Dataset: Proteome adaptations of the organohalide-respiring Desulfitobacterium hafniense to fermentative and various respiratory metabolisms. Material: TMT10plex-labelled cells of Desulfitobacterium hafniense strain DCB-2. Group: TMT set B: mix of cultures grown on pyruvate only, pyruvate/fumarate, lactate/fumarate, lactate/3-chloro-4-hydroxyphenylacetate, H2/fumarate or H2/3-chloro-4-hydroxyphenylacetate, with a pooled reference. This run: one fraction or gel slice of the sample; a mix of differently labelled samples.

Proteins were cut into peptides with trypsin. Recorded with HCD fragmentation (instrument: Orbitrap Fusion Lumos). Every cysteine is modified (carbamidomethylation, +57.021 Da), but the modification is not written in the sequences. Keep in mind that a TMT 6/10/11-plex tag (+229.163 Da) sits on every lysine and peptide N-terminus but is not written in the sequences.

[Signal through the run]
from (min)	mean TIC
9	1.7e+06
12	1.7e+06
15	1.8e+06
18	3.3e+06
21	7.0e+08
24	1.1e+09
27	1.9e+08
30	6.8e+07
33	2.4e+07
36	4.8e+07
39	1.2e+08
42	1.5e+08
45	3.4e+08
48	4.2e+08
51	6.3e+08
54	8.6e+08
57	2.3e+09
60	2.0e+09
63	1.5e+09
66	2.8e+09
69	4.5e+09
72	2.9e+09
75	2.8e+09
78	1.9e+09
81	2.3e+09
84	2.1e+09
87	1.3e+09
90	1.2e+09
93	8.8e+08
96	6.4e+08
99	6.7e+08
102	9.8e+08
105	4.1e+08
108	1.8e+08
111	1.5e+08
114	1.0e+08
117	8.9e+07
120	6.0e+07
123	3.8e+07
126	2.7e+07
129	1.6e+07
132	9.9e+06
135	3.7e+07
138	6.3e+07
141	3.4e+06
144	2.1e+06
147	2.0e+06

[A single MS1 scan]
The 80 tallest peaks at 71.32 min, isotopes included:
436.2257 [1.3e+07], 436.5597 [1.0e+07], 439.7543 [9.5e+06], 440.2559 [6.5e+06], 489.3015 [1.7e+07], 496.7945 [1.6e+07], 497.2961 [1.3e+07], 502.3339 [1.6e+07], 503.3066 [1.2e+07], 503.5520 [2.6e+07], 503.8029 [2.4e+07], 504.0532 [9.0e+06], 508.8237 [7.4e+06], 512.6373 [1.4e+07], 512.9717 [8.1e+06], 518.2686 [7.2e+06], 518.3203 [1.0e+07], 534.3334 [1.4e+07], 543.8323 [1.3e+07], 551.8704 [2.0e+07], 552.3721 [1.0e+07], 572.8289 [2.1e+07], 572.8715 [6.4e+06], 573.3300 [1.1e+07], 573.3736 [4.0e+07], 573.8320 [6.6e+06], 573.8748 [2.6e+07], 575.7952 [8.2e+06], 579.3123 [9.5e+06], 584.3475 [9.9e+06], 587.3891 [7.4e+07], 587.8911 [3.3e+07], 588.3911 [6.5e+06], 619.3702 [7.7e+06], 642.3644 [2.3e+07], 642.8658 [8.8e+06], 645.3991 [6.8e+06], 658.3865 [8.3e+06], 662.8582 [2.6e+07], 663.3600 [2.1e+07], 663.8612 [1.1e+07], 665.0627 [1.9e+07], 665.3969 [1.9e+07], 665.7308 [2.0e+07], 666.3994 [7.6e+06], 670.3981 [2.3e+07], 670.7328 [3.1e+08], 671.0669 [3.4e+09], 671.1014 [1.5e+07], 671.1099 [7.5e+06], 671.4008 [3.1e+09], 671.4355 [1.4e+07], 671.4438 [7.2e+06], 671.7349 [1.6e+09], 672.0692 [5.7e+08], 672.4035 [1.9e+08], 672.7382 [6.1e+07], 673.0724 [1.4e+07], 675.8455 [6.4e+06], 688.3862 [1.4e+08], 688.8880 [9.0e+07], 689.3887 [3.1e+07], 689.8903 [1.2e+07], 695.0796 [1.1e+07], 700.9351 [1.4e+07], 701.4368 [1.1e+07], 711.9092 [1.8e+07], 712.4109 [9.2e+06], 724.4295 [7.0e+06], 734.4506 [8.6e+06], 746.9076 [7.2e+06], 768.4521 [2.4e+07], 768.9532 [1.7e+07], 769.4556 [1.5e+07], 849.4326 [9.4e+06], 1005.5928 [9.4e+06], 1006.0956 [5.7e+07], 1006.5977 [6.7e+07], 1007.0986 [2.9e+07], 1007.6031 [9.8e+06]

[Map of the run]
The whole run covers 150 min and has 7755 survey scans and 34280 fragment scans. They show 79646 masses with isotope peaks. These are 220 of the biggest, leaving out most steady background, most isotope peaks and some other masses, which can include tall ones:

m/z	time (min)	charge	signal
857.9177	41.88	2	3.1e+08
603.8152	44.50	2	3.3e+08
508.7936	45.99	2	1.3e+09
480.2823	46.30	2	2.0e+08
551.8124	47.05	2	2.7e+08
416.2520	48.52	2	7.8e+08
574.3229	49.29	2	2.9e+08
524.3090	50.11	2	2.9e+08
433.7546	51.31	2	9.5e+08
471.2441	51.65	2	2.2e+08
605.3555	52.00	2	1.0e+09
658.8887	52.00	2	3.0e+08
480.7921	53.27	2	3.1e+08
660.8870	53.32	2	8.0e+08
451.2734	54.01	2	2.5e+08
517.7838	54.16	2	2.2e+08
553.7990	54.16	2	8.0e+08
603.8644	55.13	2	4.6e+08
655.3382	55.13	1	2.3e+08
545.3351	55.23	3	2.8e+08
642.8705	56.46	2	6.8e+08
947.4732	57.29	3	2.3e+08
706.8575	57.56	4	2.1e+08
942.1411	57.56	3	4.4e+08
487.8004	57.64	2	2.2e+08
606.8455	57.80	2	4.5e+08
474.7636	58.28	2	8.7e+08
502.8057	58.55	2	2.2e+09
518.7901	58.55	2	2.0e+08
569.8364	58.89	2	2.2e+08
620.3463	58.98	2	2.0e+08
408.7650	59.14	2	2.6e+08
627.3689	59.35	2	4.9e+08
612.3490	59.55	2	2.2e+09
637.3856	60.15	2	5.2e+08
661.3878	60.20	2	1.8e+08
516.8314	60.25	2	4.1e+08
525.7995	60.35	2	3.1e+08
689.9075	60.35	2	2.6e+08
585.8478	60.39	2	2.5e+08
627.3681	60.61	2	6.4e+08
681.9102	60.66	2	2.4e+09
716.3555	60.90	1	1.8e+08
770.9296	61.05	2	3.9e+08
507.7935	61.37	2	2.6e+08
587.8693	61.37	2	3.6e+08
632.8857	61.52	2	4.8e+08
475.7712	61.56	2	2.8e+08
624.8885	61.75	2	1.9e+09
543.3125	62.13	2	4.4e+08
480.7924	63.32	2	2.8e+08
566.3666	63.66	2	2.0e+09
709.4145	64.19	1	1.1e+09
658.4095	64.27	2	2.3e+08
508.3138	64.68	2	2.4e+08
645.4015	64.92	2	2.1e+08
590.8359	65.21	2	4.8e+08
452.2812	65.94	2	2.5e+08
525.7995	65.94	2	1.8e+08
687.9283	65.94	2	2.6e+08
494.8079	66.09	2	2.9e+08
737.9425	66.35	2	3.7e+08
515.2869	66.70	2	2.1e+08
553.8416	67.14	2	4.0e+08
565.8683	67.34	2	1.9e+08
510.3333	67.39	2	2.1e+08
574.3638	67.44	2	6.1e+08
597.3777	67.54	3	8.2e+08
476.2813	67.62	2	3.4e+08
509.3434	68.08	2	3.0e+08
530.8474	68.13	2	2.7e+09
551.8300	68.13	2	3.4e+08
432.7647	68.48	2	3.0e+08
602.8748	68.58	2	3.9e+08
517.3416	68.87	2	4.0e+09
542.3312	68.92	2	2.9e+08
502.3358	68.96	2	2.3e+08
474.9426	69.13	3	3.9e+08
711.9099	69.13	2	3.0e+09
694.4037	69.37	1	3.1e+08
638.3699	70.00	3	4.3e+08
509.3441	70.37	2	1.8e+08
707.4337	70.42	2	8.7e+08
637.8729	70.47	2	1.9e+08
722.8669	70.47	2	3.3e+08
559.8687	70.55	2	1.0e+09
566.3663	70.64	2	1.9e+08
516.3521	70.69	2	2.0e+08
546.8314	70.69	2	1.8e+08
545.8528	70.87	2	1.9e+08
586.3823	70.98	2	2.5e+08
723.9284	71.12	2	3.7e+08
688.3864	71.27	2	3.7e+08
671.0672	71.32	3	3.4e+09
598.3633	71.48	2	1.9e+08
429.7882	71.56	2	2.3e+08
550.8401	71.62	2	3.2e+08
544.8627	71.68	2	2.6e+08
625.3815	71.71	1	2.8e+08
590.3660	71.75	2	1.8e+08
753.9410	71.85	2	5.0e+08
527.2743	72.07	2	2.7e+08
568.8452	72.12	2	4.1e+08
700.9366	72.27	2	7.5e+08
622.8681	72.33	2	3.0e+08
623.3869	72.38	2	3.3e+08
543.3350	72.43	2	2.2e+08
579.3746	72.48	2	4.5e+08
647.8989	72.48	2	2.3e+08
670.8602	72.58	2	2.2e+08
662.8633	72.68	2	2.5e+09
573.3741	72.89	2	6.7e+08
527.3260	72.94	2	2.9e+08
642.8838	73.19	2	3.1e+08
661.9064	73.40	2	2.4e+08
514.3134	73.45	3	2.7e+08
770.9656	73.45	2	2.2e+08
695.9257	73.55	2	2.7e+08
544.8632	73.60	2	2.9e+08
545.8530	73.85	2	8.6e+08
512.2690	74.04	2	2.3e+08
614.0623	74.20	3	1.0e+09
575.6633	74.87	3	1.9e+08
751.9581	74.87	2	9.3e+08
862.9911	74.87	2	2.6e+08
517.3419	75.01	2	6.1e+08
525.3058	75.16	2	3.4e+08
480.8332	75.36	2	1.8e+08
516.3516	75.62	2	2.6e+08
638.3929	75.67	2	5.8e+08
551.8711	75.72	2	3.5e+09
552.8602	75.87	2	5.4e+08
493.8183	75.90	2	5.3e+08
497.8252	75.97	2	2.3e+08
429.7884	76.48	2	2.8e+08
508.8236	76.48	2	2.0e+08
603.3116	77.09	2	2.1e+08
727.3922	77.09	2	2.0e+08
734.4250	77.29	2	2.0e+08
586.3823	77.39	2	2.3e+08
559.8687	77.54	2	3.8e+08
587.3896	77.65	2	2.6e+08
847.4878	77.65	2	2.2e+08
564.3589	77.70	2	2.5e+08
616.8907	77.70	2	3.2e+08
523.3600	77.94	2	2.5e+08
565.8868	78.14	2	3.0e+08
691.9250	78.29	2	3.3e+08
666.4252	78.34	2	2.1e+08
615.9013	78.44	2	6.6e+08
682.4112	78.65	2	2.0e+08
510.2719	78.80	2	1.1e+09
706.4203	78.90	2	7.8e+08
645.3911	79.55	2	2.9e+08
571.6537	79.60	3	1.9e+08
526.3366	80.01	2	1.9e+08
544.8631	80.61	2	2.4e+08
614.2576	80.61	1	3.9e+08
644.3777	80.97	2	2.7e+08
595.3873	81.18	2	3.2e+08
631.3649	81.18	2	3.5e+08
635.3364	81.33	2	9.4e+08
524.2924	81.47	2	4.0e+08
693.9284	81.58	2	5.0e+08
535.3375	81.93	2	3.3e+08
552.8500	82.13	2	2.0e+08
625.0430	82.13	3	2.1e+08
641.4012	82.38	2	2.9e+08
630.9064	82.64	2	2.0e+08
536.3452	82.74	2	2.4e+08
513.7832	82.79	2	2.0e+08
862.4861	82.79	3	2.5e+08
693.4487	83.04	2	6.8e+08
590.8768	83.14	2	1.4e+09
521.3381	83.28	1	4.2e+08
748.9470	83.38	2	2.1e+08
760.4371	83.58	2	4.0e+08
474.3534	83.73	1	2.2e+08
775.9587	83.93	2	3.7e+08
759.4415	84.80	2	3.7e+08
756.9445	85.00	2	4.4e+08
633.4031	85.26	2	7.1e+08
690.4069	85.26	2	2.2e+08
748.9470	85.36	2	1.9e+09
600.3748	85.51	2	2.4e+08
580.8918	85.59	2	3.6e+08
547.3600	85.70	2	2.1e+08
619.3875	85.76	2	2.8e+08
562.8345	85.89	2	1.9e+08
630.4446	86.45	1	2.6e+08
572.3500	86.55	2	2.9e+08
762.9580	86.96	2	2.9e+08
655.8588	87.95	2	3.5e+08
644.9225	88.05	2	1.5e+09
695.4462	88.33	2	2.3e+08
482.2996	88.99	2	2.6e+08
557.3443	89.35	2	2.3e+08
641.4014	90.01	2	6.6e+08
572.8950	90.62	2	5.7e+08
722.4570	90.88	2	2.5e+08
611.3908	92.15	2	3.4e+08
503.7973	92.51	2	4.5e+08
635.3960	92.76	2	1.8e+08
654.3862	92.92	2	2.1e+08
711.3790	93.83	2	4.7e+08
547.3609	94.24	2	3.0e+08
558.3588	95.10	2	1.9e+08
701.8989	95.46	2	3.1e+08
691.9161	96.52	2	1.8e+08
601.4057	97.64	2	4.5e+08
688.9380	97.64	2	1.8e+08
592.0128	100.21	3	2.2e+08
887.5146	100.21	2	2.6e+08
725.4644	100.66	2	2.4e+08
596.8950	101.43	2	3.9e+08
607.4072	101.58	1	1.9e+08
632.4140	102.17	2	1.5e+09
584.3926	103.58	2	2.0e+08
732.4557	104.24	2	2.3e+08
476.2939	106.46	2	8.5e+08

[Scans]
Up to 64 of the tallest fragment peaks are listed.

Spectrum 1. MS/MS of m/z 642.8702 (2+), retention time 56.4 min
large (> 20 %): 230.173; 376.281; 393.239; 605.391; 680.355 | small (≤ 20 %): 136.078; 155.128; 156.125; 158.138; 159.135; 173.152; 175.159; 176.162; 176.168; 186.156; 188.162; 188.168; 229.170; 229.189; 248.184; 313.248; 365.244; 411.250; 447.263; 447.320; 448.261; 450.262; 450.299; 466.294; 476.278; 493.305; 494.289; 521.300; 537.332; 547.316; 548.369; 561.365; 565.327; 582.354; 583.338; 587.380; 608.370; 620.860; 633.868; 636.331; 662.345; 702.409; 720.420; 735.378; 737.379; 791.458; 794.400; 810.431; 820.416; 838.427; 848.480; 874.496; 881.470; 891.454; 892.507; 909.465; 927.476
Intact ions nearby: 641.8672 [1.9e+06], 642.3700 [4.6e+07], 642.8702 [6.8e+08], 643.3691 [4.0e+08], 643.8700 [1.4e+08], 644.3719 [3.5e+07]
Peak labels:
- 376.281: y1
- 447.320: y2
- 548.369: y3
- 605.391: y4
- 720.420: y5
- 791.458: y6
- 892.507: y7
- 393.239: b1
- 494.289: b2
- 565.327: b3
- 680.355: b4
- 737.379: b5
- 838.427: b6
- 909.465: b7
- 587.380: y4-18
- 702.409: y5-18
- 874.496: y7-18
- 476.278: b2-18
- 547.316: b3-18
- 662.345: b4-18
- 820.416: b6-18
- 891.454: b7-18
- 365.244: a1
- 466.294: a2
- 537.332: a3
- 810.431: a6
- 881.470: a7
- 633.868: precursor-18^2
- 136.078: Imm-Y
- 230.173: cleaved tag
Candidates, best first:
- YTADGTAK [0.99]
Source protein: Putative cell wall binding repeat 2-containing protein (Dhaf_4483, B8FWI6)

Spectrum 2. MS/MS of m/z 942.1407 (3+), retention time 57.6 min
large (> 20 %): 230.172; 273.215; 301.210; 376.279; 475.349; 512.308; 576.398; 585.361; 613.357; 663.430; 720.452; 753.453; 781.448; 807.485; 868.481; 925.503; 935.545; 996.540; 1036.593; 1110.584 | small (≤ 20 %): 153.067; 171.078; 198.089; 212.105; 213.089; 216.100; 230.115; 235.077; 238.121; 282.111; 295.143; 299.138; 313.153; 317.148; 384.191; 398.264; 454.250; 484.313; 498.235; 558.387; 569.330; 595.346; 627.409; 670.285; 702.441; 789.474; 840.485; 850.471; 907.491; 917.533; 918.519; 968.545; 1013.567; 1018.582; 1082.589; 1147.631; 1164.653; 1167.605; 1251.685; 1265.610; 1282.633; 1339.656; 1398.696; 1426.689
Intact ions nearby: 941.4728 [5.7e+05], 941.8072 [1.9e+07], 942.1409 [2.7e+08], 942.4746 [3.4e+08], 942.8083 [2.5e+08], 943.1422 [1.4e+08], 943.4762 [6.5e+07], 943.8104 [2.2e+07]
Peak labels:
- 376.279: y1
- 475.349: y2
- 576.398: y3
- 663.430: y4
- 720.452: y5
- 807.485: y6
- 935.545: y7
- 1036.593: y8
- 1164.653: y9
- 1251.685: y10
- 301.210: b1
- 398.264: b2
- 512.308: b3
- 613.357: b4
- 781.448: b6
- 868.481: b7
- 925.503: b8
- 996.540: b9
- 1110.584: b10
- 1167.605: b11
- 1282.633: b12
- 1339.656: b13
- 1426.689: b14
- 558.387: y3-18
- 702.441: y5-18
- 789.474: y6-18
- 917.533: y7-18
- 918.519: y7-17
- 1018.582: y8-18
- 1147.631: y9-17
- 595.346: b4-18
- 850.471: b7-18
- 907.491: b8-18
- 1265.610: b12-17
- 273.215: a1
- 484.313: a3
- 585.361: a4
- 753.453: a6
- 840.485: a7
- 968.545: a9
- 1082.589: a10
- 1398.696: a14
- 198.089: internal NT-18
- 212.105: internal PN
- 216.100: internal NT
- 230.115: internal QT
- 235.077: internal SM(ox)
- 295.143: internal PNT-18
- 299.138: internal SQT-18
- 313.153: internal PNT
- 317.148: internal SQT
- 384.191: internal NTPA
- 498.235: internal PASGAN
- 230.172: cleaved tag
Candidates, best first:
- APNTPASGANGDGSM(ox)SQTQSGSTVK [0.99]
Source protein: Protease 1 (P15636, Achromobacter lyticus), a common contaminant

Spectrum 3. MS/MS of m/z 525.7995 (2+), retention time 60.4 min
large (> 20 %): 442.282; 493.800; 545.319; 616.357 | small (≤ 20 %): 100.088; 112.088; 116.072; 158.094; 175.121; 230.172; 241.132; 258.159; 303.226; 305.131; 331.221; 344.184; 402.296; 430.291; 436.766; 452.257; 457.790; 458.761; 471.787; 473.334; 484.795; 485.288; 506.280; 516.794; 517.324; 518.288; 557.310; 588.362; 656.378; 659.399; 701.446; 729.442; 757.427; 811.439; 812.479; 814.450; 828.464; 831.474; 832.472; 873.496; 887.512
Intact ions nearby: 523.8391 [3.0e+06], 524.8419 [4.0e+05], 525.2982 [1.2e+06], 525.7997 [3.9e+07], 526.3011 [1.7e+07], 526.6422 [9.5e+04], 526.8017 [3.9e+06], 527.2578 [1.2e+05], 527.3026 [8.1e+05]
Peak labels:
- 175.121: y1
- 506.280: y4
- 331.221: b1
- 430.291: b2
- 545.319: b3
- 616.357: b4
- 729.442: b5
- 158.094: y1-17
- 258.159: y2-64
- 305.131: y2-17
- 442.282: y4-64
- 557.310: y5-64
- 656.378: y6-64
- 812.479: b6-64
- 303.226: a1
- 402.296: a2
- 517.324: a3
- 588.362: a4
- 701.446: a5
- 493.800: precursor-64^2
- 516.794: precursor-18^2
- 112.088: Imm-R-17
- 230.172: cleaved tag
Candidates, best first:
- TVDALM(ox)R [0.99]
Source protein: Small ribosomal subunit protein uS10 (rpsJ, B8G1W5)

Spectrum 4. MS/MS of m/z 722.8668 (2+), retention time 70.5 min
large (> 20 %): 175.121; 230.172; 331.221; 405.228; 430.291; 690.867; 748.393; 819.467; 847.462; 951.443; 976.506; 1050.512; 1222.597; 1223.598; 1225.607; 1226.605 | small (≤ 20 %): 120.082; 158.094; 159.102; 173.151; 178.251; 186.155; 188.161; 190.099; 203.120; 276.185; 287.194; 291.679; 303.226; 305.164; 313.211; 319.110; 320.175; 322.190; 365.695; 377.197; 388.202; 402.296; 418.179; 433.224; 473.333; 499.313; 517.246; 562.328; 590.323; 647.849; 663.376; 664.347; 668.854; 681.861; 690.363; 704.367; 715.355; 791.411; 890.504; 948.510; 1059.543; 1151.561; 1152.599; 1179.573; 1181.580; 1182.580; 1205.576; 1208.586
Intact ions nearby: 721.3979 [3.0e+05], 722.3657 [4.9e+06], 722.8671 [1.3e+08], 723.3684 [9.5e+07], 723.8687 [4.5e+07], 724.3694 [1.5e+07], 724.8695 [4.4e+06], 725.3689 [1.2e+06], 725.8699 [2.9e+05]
Peak labels:
- 175.121: y1
- 322.190: y2
- 331.221: b1
- 430.291: b2
- 590.323: b3
- 748.393: b5
- 847.462: b6
- 976.506: b7
- 158.094: y1-17
- 305.164: y2-17
- 405.228: y3-64
- 690.363: y6-64
- 791.411: y7-64
- 951.443: y8-64
- 1050.512: y9-64
- 1059.543: b8-64
- 303.226: a1
- 402.296: a2
- 562.328: a3
- 819.467: a6
- 948.510: a7
- 690.867: precursor-64^2
- 319.110: internal CTG
- 418.179: internal VCTG
- 120.082: Imm-F
- 230.172: cleaved tag
Candidates, best first:
- TVCTGVEM(ox)FR [0.99]
Source protein: Elongation factor Tu (tuf, B8G1W4)

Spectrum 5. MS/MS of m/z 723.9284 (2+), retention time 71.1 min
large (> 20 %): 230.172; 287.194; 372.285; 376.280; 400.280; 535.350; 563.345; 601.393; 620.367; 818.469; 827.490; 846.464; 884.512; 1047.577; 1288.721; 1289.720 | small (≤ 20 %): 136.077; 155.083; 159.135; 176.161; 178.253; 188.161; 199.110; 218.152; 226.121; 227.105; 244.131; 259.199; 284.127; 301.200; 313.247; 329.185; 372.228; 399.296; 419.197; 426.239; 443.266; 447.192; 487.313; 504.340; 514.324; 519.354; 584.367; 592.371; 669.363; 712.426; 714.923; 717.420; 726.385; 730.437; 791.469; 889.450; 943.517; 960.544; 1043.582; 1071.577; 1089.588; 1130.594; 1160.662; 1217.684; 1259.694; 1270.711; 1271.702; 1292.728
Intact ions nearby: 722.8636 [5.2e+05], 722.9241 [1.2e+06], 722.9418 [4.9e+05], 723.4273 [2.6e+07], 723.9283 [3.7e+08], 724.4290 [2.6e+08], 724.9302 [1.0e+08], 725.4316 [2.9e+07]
Peak labels:
- 376.280: y1
- 504.340: y2
- 601.393: y3
- 730.437: y4
- 827.490: y5
- 884.512: y6
- 1047.577: y7
- 1160.662: y8
- 287.194: b1
- 400.280: b2
- 563.345: b3
- 620.367: b4
- 717.420: b5
- 846.464: b6
- 943.517: b7
- 1071.577: b8
- 487.313: y2-17
- 584.367: y3-17
- 712.426: y4-18
- 259.199: a1
- 372.285: a2
- 535.350: a3
- 592.371: a4
- 818.469: a6
- 1043.582: a8
- 714.923: precursor-18^2
- 155.083: internal GP
- 199.110: internal PE-28
- 226.121: internal PQ
- 227.105: internal PE
- 284.127: internal GPE
- 447.192: internal YGPE
- 136.077: Imm-Y
- 230.172: cleaved tag
Candidates, best first:
- GLYGPEPQK [0.99]
Source protein: 3-chloro-4-hydroxyphenylacetate reductive dehalogenase (cprA, P81594)

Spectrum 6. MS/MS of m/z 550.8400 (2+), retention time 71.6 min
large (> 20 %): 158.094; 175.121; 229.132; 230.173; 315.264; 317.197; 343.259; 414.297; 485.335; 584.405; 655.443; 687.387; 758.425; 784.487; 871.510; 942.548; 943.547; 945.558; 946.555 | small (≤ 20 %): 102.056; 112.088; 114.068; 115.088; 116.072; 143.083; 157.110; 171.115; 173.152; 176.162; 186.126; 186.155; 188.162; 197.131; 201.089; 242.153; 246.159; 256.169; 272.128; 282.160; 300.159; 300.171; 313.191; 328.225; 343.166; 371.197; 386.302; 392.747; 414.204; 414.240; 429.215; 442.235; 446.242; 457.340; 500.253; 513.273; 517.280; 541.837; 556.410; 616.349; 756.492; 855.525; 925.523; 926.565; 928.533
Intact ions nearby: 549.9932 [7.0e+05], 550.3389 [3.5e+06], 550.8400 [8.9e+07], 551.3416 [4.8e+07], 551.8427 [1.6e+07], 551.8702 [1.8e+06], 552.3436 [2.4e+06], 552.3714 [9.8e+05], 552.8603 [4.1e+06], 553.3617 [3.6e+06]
Peak labels:
- 175.121: y1
- 246.159: y2
- 317.197: y3
- 446.242: y4
- 517.280: y5
- 616.349: y6
- 687.387: y7
- 758.425: y8
- 343.259: b1
- 414.297: b2
- 485.335: b3
- 584.405: b4
- 655.443: b5
- 784.487: b6
- 855.525: b7
- 926.565: b8
- 157.110: y1-18
- 158.094: y1-17
- 229.132: y2-17
- 300.171: y3-17
- 429.215: y4-17
- 500.253: y5-17
- 315.264: a1
- 386.302: a2
- 457.340: a3
- 556.410: a4
- 756.492: a6
- 541.837: precursor-18^2
- 115.088: internal AA-28
- 143.083: internal AA
- 171.115: internal AV
- 201.089: internal AE
- 242.153: internal AAV
- 272.128: internal AEA
- 300.159: internal VAE
- 313.191: internal AAVA
- 343.166: internal AEAA
- 371.197: internal AVAE
- 102.056: Imm-E
- 112.088: Imm-R-17
- 230.173: cleaved tag
Candidates, best first:
- IAAVAEAAR [0.99]
Source protein: Large ribosomal subunit protein uL18 (rplR, B8G1Y2)

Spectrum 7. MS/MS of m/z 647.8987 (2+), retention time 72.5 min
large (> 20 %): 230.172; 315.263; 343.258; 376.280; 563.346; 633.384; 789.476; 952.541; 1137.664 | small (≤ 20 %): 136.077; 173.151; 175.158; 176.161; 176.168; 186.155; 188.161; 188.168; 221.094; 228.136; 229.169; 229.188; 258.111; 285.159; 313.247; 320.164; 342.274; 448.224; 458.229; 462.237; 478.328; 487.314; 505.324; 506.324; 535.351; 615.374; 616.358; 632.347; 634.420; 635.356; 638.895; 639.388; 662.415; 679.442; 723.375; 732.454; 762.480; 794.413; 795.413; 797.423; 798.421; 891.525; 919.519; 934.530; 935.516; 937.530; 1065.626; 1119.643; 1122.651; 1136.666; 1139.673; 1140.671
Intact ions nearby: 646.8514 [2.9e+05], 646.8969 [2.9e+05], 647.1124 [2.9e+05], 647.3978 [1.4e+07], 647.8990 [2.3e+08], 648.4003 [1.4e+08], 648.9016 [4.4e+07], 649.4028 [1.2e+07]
Peak labels:
- 376.280: y1
- 505.324: y2
- 633.384: y3
- 732.454: y4
- 789.476: y5
- 952.541: y6
- 343.258: b1
- 506.324: b2
- 563.346: b3
- 662.415: b4
- 919.519: b6
- 487.314: y2-18
- 615.374: y3-18
- 616.358: y3-17
- 934.530: y6-18
- 935.516: y6-17
- 315.263: a1
- 478.328: a2
- 535.351: a3
- 634.420: a4
- 891.525: a6
- 638.895: precursor-18^2
- 639.388: precursor-17^2
- 221.094: internal YG
- 228.136: internal VQ
- 258.111: internal QE
- 285.159: internal GVQ
- 320.164: internal YGV
- 448.224: internal YGVQ
- 136.077: Imm-Y
- 230.172: cleaved tag
Candidates, best first:
- IYGVQEK [0.99]
Source protein: Small ribosomal subunit protein uS4 (rpsD, B8G1Z3)

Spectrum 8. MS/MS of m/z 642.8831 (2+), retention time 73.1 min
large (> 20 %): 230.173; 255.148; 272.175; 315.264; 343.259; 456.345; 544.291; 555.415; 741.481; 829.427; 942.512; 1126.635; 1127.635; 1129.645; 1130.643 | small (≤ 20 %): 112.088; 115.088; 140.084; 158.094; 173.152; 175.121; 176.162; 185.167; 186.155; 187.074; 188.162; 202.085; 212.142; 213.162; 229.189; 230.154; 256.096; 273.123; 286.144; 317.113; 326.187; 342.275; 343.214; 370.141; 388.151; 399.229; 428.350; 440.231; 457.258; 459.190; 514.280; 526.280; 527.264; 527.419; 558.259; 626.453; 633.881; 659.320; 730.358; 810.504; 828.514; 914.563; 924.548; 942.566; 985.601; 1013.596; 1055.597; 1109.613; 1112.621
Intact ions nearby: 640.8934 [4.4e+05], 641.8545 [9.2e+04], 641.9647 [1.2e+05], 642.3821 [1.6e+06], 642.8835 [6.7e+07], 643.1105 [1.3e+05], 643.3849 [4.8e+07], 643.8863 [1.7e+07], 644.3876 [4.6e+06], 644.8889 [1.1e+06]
Peak labels:
- 175.121: y1
- 272.175: y2
- 343.214: y3
- 457.258: y4
- 544.291: y5
- 659.320: y6
- 730.358: y7
- 829.427: y8
- 942.512: y9
- 343.259: b1
- 456.345: b2
- 555.415: b3
- 626.453: b4
- 741.481: b5
- 828.514: b6
- 942.566: b7
- 1013.596: b8
- 158.094: y1-17
- 255.148: y2-17
- 326.187: y3-17
- 440.231: y4-17
- 526.280: y5-18
- 527.264: y5-17
- 810.504: b6-18
- 924.548: b7-18
- 315.264: a1
- 428.350: a2
- 527.419: a3
- 914.563: a7
- 985.601: a8
- 633.881: precursor-18^2
- 185.167: internal IV-28
- 187.074: internal AD
- 202.085: internal SN
- 213.162: internal IV
- 273.123: internal SNA
- 286.144: internal VAD
- 317.113: internal DSN
- 388.151: internal ADSN
- 399.229: internal IVAD
- 112.088: Imm-R-17
- 230.173: cleaved tag
Candidates, best first:
- LIVADSNAPR [0.99]
Source protein: Small ribosomal subunit protein bS16 (rpsP, B8FRL6)

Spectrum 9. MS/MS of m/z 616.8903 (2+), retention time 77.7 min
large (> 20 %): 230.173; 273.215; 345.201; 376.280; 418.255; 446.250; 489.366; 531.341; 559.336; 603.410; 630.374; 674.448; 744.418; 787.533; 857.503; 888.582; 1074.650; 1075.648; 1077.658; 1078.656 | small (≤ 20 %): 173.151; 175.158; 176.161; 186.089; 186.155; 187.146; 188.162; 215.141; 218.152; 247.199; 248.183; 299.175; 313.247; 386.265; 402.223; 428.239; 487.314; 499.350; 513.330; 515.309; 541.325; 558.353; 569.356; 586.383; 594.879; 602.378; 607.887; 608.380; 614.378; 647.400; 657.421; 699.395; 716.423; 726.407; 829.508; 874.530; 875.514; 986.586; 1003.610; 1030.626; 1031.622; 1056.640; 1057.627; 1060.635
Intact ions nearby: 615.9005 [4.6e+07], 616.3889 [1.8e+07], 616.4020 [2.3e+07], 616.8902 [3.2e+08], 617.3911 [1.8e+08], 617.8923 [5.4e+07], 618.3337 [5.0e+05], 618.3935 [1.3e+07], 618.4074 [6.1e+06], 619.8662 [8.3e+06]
Peak labels:
- 376.280: y1
- 489.366: y2
- 603.410: y3
- 674.448: y4
- 787.533: y5
- 888.582: y6
- 345.201: b1
- 446.250: b2
- 559.336: b3
- 630.374: b4
- 744.418: b5
- 857.503: b6
- 586.383: y3-17
- 657.421: y4-17
- 428.239: b2-18
- 541.325: b3-18
- 726.407: b5-18
- 418.255: a2
- 531.341: a3
- 602.378: a4
- 716.423: a5
- 829.508: a6
- 607.887: precursor-18^2
- 608.380: precursor-17^2
- 186.089: internal AN
- 187.146: internal TL-28
- 215.141: internal TL
- 299.175: internal LAN
- 230.173: cleaved tag
Candidates, best first:
- DTLANLK [0.99]
Source protein: Rubrerythrin (Dhaf_0382, B8G1S6)

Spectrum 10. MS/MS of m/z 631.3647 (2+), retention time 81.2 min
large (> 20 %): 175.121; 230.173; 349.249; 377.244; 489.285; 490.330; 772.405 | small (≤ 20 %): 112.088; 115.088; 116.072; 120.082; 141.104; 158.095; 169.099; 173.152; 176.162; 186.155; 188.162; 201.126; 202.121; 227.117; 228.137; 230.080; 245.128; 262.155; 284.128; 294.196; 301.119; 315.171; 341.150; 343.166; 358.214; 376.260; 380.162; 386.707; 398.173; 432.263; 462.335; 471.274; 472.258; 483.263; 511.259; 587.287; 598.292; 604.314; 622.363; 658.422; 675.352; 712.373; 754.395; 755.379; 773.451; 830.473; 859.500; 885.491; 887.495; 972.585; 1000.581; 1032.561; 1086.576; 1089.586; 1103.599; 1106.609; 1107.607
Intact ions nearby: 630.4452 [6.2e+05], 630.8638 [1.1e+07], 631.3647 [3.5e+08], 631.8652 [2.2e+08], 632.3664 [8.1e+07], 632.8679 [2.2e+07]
Peak labels:
- 175.121: y1
- 262.155: y2
- 432.263: y4
- 489.285: y5
- 604.314: y6
- 675.352: y7
- 772.405: y8
- 386.707: y8^2
- 885.491: y9
- 377.244: b1
- 490.330: b2
- 658.422: b4
- 773.451: b5
- 830.473: b6
- 887.495: b7
- 1000.581: b8
- 158.095: y1-17
- 245.128: y2-17
- 358.214: y3-17
- 471.274: y5-18
- 472.258: y5-17
- 587.287: y6-17
- 754.395: y8-18
- 755.379: y8-17
- 349.249: a1
- 462.335: a2
- 859.500: a7
- 972.585: a8
- 622.363: precursor-18^2
- 141.104: internal PA-28
- 169.099: internal PA
- 201.126: internal IS
- 228.137: internal GGI
- 230.080: internal DGG
- 284.128: internal PAD
- 301.119: internal ADGG
- 315.171: internal GGIS
- 341.150: internal PADG
- 343.166: internal DGGI
- 398.173: internal PADGG
- 511.259: internal PADGGI
- 112.088: Imm-R-17
- 120.082: Imm-F
- 230.173: cleaved tag
Candidates, best first:
- FIPADGGISR [0.99]
Source protein: CO-methylating acetyl-CoA synthase (Dhaf_2797, B8FXA2)

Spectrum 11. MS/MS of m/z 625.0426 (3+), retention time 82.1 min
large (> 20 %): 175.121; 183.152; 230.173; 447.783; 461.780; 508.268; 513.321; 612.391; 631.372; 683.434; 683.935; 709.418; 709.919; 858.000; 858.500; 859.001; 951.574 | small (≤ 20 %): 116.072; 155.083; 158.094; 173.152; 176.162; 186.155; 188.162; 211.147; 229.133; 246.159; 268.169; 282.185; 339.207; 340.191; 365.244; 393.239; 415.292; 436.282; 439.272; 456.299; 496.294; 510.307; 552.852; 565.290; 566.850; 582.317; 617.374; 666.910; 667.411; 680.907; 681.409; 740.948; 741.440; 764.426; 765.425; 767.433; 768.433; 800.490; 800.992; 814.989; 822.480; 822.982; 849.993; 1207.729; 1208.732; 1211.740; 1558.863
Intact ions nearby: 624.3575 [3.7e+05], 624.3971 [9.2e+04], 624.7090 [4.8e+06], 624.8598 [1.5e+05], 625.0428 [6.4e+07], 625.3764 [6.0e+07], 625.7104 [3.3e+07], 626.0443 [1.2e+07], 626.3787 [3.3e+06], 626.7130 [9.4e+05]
Peak labels:
- 175.121: y1
- 246.159: y2
- 456.299: y4
- 513.321: y5
- 612.391: y6
- 741.440: y7
- 951.574: y9
- 683.434: y11^2
- 740.948: y12^2
- 393.239: b1
- 508.268: b2
- 565.290: b3
- 461.780: b4^2
- 510.307: b5^2
- 566.850: b6^2
- 631.372: b7^2
- 680.907: b8^2
- 709.418: b9^2
- 158.094: y1-17
- 229.133: y2-17
- 439.272: y4-17
- 496.294: y5-17
- 365.244: a1
- 155.083: internal GP
- 183.152: internal PI-28
- 211.147: internal PI
- 268.169: internal GPL
- 282.185: internal PLA
- 339.207: internal GPLA
- 340.191: internal PIE
- 415.292: internal GK
- 230.173: cleaved tag
- 681.409: b8^2 iso1
- 683.935: y11^2 iso1
- 709.919: b9^2 iso1
Candidates, best first:
- YDGKPIEVGPLAR [0.99]
Source protein: Hydrogen:quinone oxidoreductase (Dhaf_2742, B8FWF6)

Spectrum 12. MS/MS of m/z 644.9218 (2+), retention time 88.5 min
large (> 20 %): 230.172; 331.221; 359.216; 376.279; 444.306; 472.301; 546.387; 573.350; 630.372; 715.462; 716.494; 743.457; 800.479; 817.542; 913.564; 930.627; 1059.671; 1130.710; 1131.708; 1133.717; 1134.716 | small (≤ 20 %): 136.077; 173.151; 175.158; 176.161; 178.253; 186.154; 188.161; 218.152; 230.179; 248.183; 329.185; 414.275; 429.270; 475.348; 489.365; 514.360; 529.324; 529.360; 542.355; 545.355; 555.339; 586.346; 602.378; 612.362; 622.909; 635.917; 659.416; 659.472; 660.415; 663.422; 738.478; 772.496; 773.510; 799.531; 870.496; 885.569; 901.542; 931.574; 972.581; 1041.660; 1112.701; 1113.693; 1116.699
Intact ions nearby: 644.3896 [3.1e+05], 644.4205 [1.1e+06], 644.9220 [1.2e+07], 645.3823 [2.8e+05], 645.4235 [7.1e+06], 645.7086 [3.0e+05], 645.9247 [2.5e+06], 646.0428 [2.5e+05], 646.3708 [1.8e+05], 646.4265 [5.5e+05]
Peak labels:
- 376.279: y1
- 489.365: y2
- 546.387: y3
- 659.472: y4
- 716.494: y5
- 817.542: y6
- 930.627: y7
- 359.216: b1
- 472.301: b2
- 573.350: b3
- 630.372: b4
- 743.457: b5
- 800.479: b6
- 913.564: b7
- 529.360: y3-17
- 799.531: y6-18
- 555.339: b3-18
- 612.362: b4-18
- 331.221: a1
- 444.306: a2
- 545.355: a3
- 602.378: a4
- 715.462: a5
- 885.569: a7
- 635.917: precursor-18^2
- 329.185: internal TGLG
- 230.172: cleaved tag
Candidates, best first:
- EITGLGLK [0.99]
Source protein: Large ribosomal subunit protein bL12 (rplL, B8G1V3)

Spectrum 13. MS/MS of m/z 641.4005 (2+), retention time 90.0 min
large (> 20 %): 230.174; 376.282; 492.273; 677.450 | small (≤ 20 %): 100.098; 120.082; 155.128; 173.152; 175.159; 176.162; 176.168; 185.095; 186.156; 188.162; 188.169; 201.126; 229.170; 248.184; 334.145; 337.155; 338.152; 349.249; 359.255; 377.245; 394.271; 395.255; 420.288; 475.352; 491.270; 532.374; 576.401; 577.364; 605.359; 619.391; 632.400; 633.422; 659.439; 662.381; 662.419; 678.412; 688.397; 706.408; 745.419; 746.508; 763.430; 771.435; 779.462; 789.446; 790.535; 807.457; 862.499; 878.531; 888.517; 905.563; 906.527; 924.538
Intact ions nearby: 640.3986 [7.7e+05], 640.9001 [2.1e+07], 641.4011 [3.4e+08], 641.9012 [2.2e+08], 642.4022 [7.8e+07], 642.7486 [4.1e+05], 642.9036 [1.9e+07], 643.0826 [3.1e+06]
Peak labels:
- 376.282: y1
- 475.352: y2
- 576.401: y3
- 677.450: y4
- 790.535: y5
- 905.563: y6
- 377.245: b1
- 492.273: b2
- 605.359: b3
- 706.408: b4
- 807.457: b5
- 906.527: b6
- 359.255: y1-17
- 659.439: y4-18
- 688.397: b4-18
- 789.446: b5-18
- 888.517: b6-18
- 349.249: a1
- 577.364: a3
- 678.412: a4
- 779.462: a5
- 878.531: a6
- 632.400: precursor-18^2
- 201.126: internal TV
- 120.082: Imm-F
- 230.174: cleaved tag
Candidates, best first:
- FDITTVK [0.99]
Source protein: Pyruvate:ferredoxin oxidoreductase (Dhaf_0054, B8FY18)

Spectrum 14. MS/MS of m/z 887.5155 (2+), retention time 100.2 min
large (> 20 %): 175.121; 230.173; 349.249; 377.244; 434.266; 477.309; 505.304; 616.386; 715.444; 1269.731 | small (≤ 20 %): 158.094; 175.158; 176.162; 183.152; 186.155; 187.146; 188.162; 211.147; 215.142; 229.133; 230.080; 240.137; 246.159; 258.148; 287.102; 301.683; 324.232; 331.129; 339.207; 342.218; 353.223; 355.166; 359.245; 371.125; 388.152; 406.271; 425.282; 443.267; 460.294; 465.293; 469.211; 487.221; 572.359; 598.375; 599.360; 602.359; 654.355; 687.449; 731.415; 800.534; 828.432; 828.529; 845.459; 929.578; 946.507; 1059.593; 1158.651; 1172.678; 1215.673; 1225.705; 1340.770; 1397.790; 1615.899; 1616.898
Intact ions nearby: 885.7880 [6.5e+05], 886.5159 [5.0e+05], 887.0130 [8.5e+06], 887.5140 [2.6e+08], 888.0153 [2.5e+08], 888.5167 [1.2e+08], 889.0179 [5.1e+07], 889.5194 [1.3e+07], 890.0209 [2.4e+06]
Peak labels:
- 175.121: y1
- 246.159: y2
- 359.245: y3
- 460.294: y4
- 616.386: y6
- 731.415: y7
- 845.459: y8
- 946.507: y9
- 1059.593: y10
- 1172.678: y11
- 1269.731: y12
- 1340.770: y13
- 1397.790: y14
- 377.244: b1
- 434.266: b2
- 505.304: b3
- 602.359: b4
- 715.444: b5
- 828.529: b6
- 929.578: b7
- 1158.651: b9
- 1215.673: b10
- 158.094: y1-17
- 229.133: y2-17
- 342.218: y3-17
- 443.267: y4-17
- 598.375: y6-18
- 599.360: y6-17
- 828.432: y8-17
- 349.249: a1
- 406.271: a2
- 477.309: a3
- 687.449: a5
- 800.534: a6
- 183.152: internal PL-28
- 187.146: internal IT-28
- 211.147: internal PL
- 215.142: internal IT
- 230.080: internal ND
- 240.137: internal GVT-18
- 258.148: internal GVT
- 287.102: internal NDG
- 324.232: internal PLI
- 331.129: internal TND
- 339.207: internal GAPL
- 388.152: internal TNDG
- 425.282: internal PLIT
- 654.355: internal PLITND
- 230.173: cleaved tag
Candidates, best first:
- FGAPLITNDGVTIAR [0.99]
Source protein: Chaperonin GroEL (groEL, B8FNT7)

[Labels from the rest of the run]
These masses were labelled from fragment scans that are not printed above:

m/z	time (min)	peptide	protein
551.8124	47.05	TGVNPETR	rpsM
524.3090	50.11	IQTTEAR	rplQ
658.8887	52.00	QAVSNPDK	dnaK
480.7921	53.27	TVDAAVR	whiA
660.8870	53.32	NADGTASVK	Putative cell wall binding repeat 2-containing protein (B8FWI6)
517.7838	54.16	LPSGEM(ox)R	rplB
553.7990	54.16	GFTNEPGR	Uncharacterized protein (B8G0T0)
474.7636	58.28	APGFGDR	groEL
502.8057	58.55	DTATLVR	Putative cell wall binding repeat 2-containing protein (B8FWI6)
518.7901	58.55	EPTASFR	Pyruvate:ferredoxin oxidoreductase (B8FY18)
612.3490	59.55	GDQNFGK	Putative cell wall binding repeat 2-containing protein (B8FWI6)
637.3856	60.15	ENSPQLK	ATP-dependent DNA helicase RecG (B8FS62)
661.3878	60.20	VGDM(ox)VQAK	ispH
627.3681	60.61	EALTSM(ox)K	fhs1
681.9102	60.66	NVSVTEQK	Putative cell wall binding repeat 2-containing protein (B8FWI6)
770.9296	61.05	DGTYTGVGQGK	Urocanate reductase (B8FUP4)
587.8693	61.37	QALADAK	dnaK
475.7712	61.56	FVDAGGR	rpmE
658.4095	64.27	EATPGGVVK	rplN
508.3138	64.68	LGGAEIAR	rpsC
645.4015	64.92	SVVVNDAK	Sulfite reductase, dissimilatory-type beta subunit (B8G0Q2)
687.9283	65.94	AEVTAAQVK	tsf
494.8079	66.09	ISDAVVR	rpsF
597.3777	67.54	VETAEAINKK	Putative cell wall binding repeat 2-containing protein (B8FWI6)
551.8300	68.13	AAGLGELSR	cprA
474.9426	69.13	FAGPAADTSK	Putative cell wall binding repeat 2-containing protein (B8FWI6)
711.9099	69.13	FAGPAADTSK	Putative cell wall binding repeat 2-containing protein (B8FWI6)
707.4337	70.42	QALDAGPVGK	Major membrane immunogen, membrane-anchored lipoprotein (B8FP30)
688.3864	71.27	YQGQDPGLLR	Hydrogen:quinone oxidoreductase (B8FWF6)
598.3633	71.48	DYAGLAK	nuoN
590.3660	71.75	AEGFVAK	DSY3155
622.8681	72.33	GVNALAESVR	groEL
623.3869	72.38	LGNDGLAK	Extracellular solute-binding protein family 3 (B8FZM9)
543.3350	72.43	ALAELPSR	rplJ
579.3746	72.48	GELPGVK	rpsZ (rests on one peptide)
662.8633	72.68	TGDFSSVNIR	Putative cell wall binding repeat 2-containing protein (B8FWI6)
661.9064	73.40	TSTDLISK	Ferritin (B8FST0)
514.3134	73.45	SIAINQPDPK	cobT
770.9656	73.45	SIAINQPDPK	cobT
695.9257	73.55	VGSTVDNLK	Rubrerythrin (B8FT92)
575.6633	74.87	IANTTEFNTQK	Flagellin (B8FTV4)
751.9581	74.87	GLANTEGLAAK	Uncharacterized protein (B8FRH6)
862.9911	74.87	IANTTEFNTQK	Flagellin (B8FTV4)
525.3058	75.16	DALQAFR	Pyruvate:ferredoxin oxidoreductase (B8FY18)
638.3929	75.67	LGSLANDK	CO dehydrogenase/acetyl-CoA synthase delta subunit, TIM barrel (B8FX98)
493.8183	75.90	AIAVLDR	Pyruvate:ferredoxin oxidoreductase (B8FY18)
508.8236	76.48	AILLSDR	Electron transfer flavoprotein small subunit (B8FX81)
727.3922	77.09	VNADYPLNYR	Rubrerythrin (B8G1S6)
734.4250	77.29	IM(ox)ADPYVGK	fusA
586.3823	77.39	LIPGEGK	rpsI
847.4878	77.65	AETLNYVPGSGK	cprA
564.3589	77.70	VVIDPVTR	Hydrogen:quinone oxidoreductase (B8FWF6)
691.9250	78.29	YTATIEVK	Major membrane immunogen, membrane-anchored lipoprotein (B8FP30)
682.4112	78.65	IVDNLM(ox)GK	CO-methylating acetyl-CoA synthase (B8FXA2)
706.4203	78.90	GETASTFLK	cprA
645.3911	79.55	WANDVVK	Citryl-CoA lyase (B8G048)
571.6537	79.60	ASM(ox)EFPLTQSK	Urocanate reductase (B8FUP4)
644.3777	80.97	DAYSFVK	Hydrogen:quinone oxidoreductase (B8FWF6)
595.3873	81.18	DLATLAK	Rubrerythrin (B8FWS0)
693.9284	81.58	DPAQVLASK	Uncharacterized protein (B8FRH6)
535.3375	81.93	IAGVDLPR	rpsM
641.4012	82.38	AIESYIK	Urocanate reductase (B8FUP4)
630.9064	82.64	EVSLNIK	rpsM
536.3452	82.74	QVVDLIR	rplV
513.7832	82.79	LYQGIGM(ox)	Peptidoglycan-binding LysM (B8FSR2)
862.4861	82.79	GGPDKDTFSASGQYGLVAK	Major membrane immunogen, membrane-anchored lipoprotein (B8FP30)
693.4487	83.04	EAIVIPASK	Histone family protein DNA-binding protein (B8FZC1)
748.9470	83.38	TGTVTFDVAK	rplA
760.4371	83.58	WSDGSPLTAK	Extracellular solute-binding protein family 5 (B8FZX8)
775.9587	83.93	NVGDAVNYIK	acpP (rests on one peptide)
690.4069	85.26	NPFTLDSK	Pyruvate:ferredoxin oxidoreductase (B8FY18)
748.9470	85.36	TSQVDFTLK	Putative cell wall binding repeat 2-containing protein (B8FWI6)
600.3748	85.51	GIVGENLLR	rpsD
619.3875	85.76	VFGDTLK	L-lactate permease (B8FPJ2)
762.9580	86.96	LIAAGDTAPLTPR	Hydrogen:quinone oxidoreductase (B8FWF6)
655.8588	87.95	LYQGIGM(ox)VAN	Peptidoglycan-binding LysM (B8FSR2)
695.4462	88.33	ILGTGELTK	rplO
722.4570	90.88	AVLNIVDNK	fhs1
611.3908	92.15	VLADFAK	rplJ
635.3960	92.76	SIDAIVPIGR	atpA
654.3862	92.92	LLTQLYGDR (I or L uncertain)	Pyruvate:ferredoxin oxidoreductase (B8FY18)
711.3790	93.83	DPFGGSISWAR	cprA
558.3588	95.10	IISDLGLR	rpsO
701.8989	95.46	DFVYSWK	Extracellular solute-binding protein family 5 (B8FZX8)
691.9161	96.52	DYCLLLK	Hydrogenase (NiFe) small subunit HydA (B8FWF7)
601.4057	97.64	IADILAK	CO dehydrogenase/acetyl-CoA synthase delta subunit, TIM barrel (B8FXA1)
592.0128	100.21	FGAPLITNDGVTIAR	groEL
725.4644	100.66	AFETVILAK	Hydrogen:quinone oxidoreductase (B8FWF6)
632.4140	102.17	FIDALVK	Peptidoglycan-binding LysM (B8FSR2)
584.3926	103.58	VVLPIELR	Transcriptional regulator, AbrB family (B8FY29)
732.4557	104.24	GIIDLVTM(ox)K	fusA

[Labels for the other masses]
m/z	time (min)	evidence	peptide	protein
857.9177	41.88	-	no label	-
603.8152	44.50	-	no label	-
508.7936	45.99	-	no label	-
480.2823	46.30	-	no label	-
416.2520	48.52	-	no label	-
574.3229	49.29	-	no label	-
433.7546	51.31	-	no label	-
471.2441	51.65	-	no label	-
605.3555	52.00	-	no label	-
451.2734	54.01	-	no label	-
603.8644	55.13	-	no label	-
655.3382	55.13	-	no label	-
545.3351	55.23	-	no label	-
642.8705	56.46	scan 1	YTADGTAK	Putative cell wall binding repeat 2-containing protein (B8FWI6)
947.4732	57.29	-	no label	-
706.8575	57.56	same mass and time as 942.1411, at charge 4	APNTPASGANGDGSM(ox)SQTQSGSTVK	Protease 1 (P15636) of Achromobacter lyticus, a contaminant
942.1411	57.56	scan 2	APNTPASGANGDGSM(ox)SQTQSGSTVK	Protease 1 (P15636) of Achromobacter lyticus, a contaminant
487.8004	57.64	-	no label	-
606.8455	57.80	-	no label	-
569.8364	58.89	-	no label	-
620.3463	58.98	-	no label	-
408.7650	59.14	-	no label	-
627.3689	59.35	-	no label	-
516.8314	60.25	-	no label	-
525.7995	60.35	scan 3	TVDALM(ox)R	rpsJ
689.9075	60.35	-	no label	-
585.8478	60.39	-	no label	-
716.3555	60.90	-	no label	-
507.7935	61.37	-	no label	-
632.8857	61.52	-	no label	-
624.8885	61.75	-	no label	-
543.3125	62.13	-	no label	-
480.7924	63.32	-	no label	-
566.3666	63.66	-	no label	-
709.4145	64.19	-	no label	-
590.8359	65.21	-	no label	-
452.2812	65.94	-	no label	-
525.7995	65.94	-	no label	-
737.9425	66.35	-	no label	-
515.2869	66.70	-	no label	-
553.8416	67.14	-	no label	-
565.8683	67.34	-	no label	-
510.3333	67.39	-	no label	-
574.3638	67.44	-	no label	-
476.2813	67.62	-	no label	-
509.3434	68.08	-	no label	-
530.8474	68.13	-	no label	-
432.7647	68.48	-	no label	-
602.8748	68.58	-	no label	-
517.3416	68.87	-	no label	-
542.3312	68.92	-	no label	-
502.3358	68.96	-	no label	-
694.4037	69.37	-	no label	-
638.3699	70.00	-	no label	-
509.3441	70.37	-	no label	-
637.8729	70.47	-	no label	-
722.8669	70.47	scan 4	TVCTGVEM(ox)FR	tuf
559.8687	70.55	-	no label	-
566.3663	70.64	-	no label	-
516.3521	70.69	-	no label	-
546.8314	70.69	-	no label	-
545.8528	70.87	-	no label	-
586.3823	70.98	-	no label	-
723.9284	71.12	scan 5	GLYGPEPQK	cprA
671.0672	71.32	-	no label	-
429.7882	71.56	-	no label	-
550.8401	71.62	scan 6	IAAVAEAAR	rplR
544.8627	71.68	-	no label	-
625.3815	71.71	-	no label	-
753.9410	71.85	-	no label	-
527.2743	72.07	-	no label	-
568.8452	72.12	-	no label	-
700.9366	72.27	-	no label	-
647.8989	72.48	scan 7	IYGVQEK	rpsD
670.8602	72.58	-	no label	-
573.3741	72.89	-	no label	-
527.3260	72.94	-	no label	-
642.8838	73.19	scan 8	LIVADSNAPR	rpsP
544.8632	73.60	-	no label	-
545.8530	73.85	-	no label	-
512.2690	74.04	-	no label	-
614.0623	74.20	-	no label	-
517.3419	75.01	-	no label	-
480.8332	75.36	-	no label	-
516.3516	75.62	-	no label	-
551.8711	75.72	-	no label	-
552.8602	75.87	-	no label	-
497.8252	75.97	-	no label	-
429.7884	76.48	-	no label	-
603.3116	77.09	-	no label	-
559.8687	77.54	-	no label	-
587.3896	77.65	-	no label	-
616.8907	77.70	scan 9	DTLANLK	Rubrerythrin (B8G1S6)
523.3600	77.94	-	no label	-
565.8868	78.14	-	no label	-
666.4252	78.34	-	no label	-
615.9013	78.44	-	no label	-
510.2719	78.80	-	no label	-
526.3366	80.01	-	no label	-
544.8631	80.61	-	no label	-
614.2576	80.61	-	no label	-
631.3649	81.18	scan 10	FIPADGGISR	CO-methylating acetyl-CoA synthase (B8FXA2)
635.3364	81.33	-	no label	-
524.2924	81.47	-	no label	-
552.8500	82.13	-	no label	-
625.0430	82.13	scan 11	YDGKPIEVGPLAR	Hydrogen:quinone oxidoreductase (B8FWF6)
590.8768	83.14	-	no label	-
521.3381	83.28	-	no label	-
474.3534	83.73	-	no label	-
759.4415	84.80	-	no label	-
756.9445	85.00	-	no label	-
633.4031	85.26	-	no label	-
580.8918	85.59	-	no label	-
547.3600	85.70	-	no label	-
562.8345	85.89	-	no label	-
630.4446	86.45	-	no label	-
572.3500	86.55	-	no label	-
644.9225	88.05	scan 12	EITGLGLK	rplL
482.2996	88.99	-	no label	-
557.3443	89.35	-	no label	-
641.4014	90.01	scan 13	FDITTVK	Pyruvate:ferredoxin oxidoreductase (B8FY18)
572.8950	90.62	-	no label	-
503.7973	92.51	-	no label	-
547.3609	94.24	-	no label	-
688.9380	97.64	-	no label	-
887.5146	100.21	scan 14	FGAPLITNDGVTIAR	groEL
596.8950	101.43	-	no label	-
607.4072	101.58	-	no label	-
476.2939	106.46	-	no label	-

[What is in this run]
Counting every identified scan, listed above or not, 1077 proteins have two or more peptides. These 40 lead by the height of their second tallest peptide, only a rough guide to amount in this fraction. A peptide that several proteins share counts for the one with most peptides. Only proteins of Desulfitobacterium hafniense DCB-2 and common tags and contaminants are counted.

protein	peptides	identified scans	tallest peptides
Putative cell wall binding repeat 2-containing protein (Dhaf_4483, B8FWI6)	81	135	3.0e+09 2.5e+09 2.4e+09
Pyruvate:ferredoxin oxidoreductase (Dhaf_0054, B8FY18)	37	71	6.6e+08 5.3e+08 3.4e+08
Uncharacterized protein (Dhaf_3720, B8FRH6)	21	30	9.3e+08 5.0e+08 1.0e+08
3-chloro-4-hydroxyphenylacetate reductive dehalogenase (cprA, P81594)	22	43	7.8e+08 4.7e+08 3.7e+08
Peptidoglycan-binding LysM (Dhaf_2242, B8FSR2)	23	43	1.5e+09 3.5e+08 2.0e+08
Major membrane immunogen, membrane-anchored lipoprotein (Dhaf_1503, B8FP30)	16	37	8.7e+08 3.3e+08 2.5e+08
Extracellular solute-binding protein family 5 (Dhaf_3016, B8FZX8)	15	34	4.0e+08 3.1e+08 1.4e+08
Chaperone protein DnaK (dnaK, B8FUN4)	13	28	3.6e+08 3.0e+08 9.9e+07
Chaperonin GroEL (groEL, B8FNT7)	17	23	8.7e+08 3.0e+08 2.6e+08
Urocanate reductase (Dhaf_4309, B8FUP4)	20	33	3.9e+08 2.9e+08 1.9e+08
Hydrogen:quinone oxidoreductase (Dhaf_2742, B8FWF6)	12	21	3.7e+08 2.9e+08 2.7e+08
Small ribosomal subunit protein uS13 (rpsM, B8G1Z1)	5	8	3.3e+08 2.7e+08 2.0e+08
Flagellin (Dhaf_4189, B8FTV4)	13	23	2.6e+08 2.6e+08 1.6e+08
Formate--tetrahydrofolate ligase 1 (fhs1, Q251P8)	16	26	6.4e+08 2.5e+08 7.1e+07
Small ribosomal subunit protein uS4 (rpsD, B8G1Z3)	10	11	2.4e+08 2.3e+08 7.1e+07
Large ribosomal subunit protein uL10 (rplJ, B8G1V2)	9	12	3.4e+08 2.2e+08 1.8e+08
CO-methylating acetyl-CoA synthase (Dhaf_2797, B8FXA2)	20	39	3.5e+08 2.0e+08 1.3e+08
Elongation factor G (fusA, B8G1W3)	15	23	2.3e+08 2.0e+08 1.4e+08
Rubrerythrin (Dhaf_0382, B8G1S6)	10	15	3.2e+08 2.0e+08 3.1e+07
Electron transfer flavoprotein small subunit (Dhaf_2776, B8FX81)	6	8	2.0e+08 1.7e+08 1.1e+08
Carbon monoxide dehydrogenase (Dhaf_2798, B8FXA3)	20	30	2.3e+08 1.5e+08 8.1e+07
4-hydroxy-3-methylbut-2-enyl diphosphate reductase (ispH, B8G2Q3)	10	15	1.8e+08 1.5e+08 9.0e+06
CO dehydrogenase/acetyl-CoA synthase delta subunit, TIM barrel (Dhaf_2793, B8FX98)	8	12	5.8e+08 1.5e+08 3.6e+07
Large ribosomal subunit protein uL15 (rplO, B8G1Y5)	8	10	2.3e+08 1.5e+08 2.6e+07
Small ribosomal subunit protein uS3 (rpsC, B8G1X2)	5	8	2.4e+08 1.5e+08 5.5e+07
Large ribosomal subunit protein uL18 (rplR, B8G1Y2)	4	5	3.2e+08 1.5e+08 1.3e+08
Putative K(+)-stimulated pyrophosphate-energized sodium pump (hppA, B8FXV7)	13	25	1.5e+08 1.4e+08 9.3e+07
Peptidoglycan-binding LysM (Dhaf_2273, B8FSU3)	10	16	1.5e+08 1.4e+08 4.2e+07
CO dehydrogenase/acetyl-CoA synthase delta subunit, TIM barrel (Dhaf_2796, B8FXA1)	10	15	4.5e+08 1.4e+08 1.1e+08
Large ribosomal subunit protein uL1 (rplA, B8G1V1)	4	6	2.1e+08 1.4e+08 9.7e+07
UPF0342 protein DSY1594 (DSY1594, Q24X59)	2	3	1.4e+08 1.4e+08
Nicotinate-nucleotide--dimethylbenzimidazole phosphoribosyltransferase (cobT, B8G2F3)	11	20	2.7e+08 1.3e+08 7.7e+07
Small ribosomal subunit protein bS16 (rpsP, B8FRL6)	4	17	3.1e+08 1.3e+08 6.2e+06
Histone family protein DNA-binding protein (Dhaf_0135, B8FZC1)	5	8	6.8e+08 1.3e+08 2.9e+07
Citryl-CoA lyase (Dhaf_3086, B8G048)	9	23	2.9e+08 1.2e+08 1.1e+08
Extracellular ligand-binding receptor (Dhaf_4926, B8G0I4)	12	19	1.7e+08 1.2e+08 2.6e+07
ATP synthase subunit alpha (atpA, B8FZ36)	8	11	1.8e+08 1.2e+08 7.6e+07
Transcriptional regulator, AbrB family (Dhaf_0065, B8FY29)	6	8	2.0e+08 1.2e+08 1.7e+07
Large ribosomal subunit protein bL17 (rplQ, B8G1Z5)	4	6	2.9e+08 1.2e+08 3.0e+07
DNA-directed RNA polymerase subunit beta' (rpoC, Q250N9)	20	29	1.2e+08 1.1e+08 5.7e+07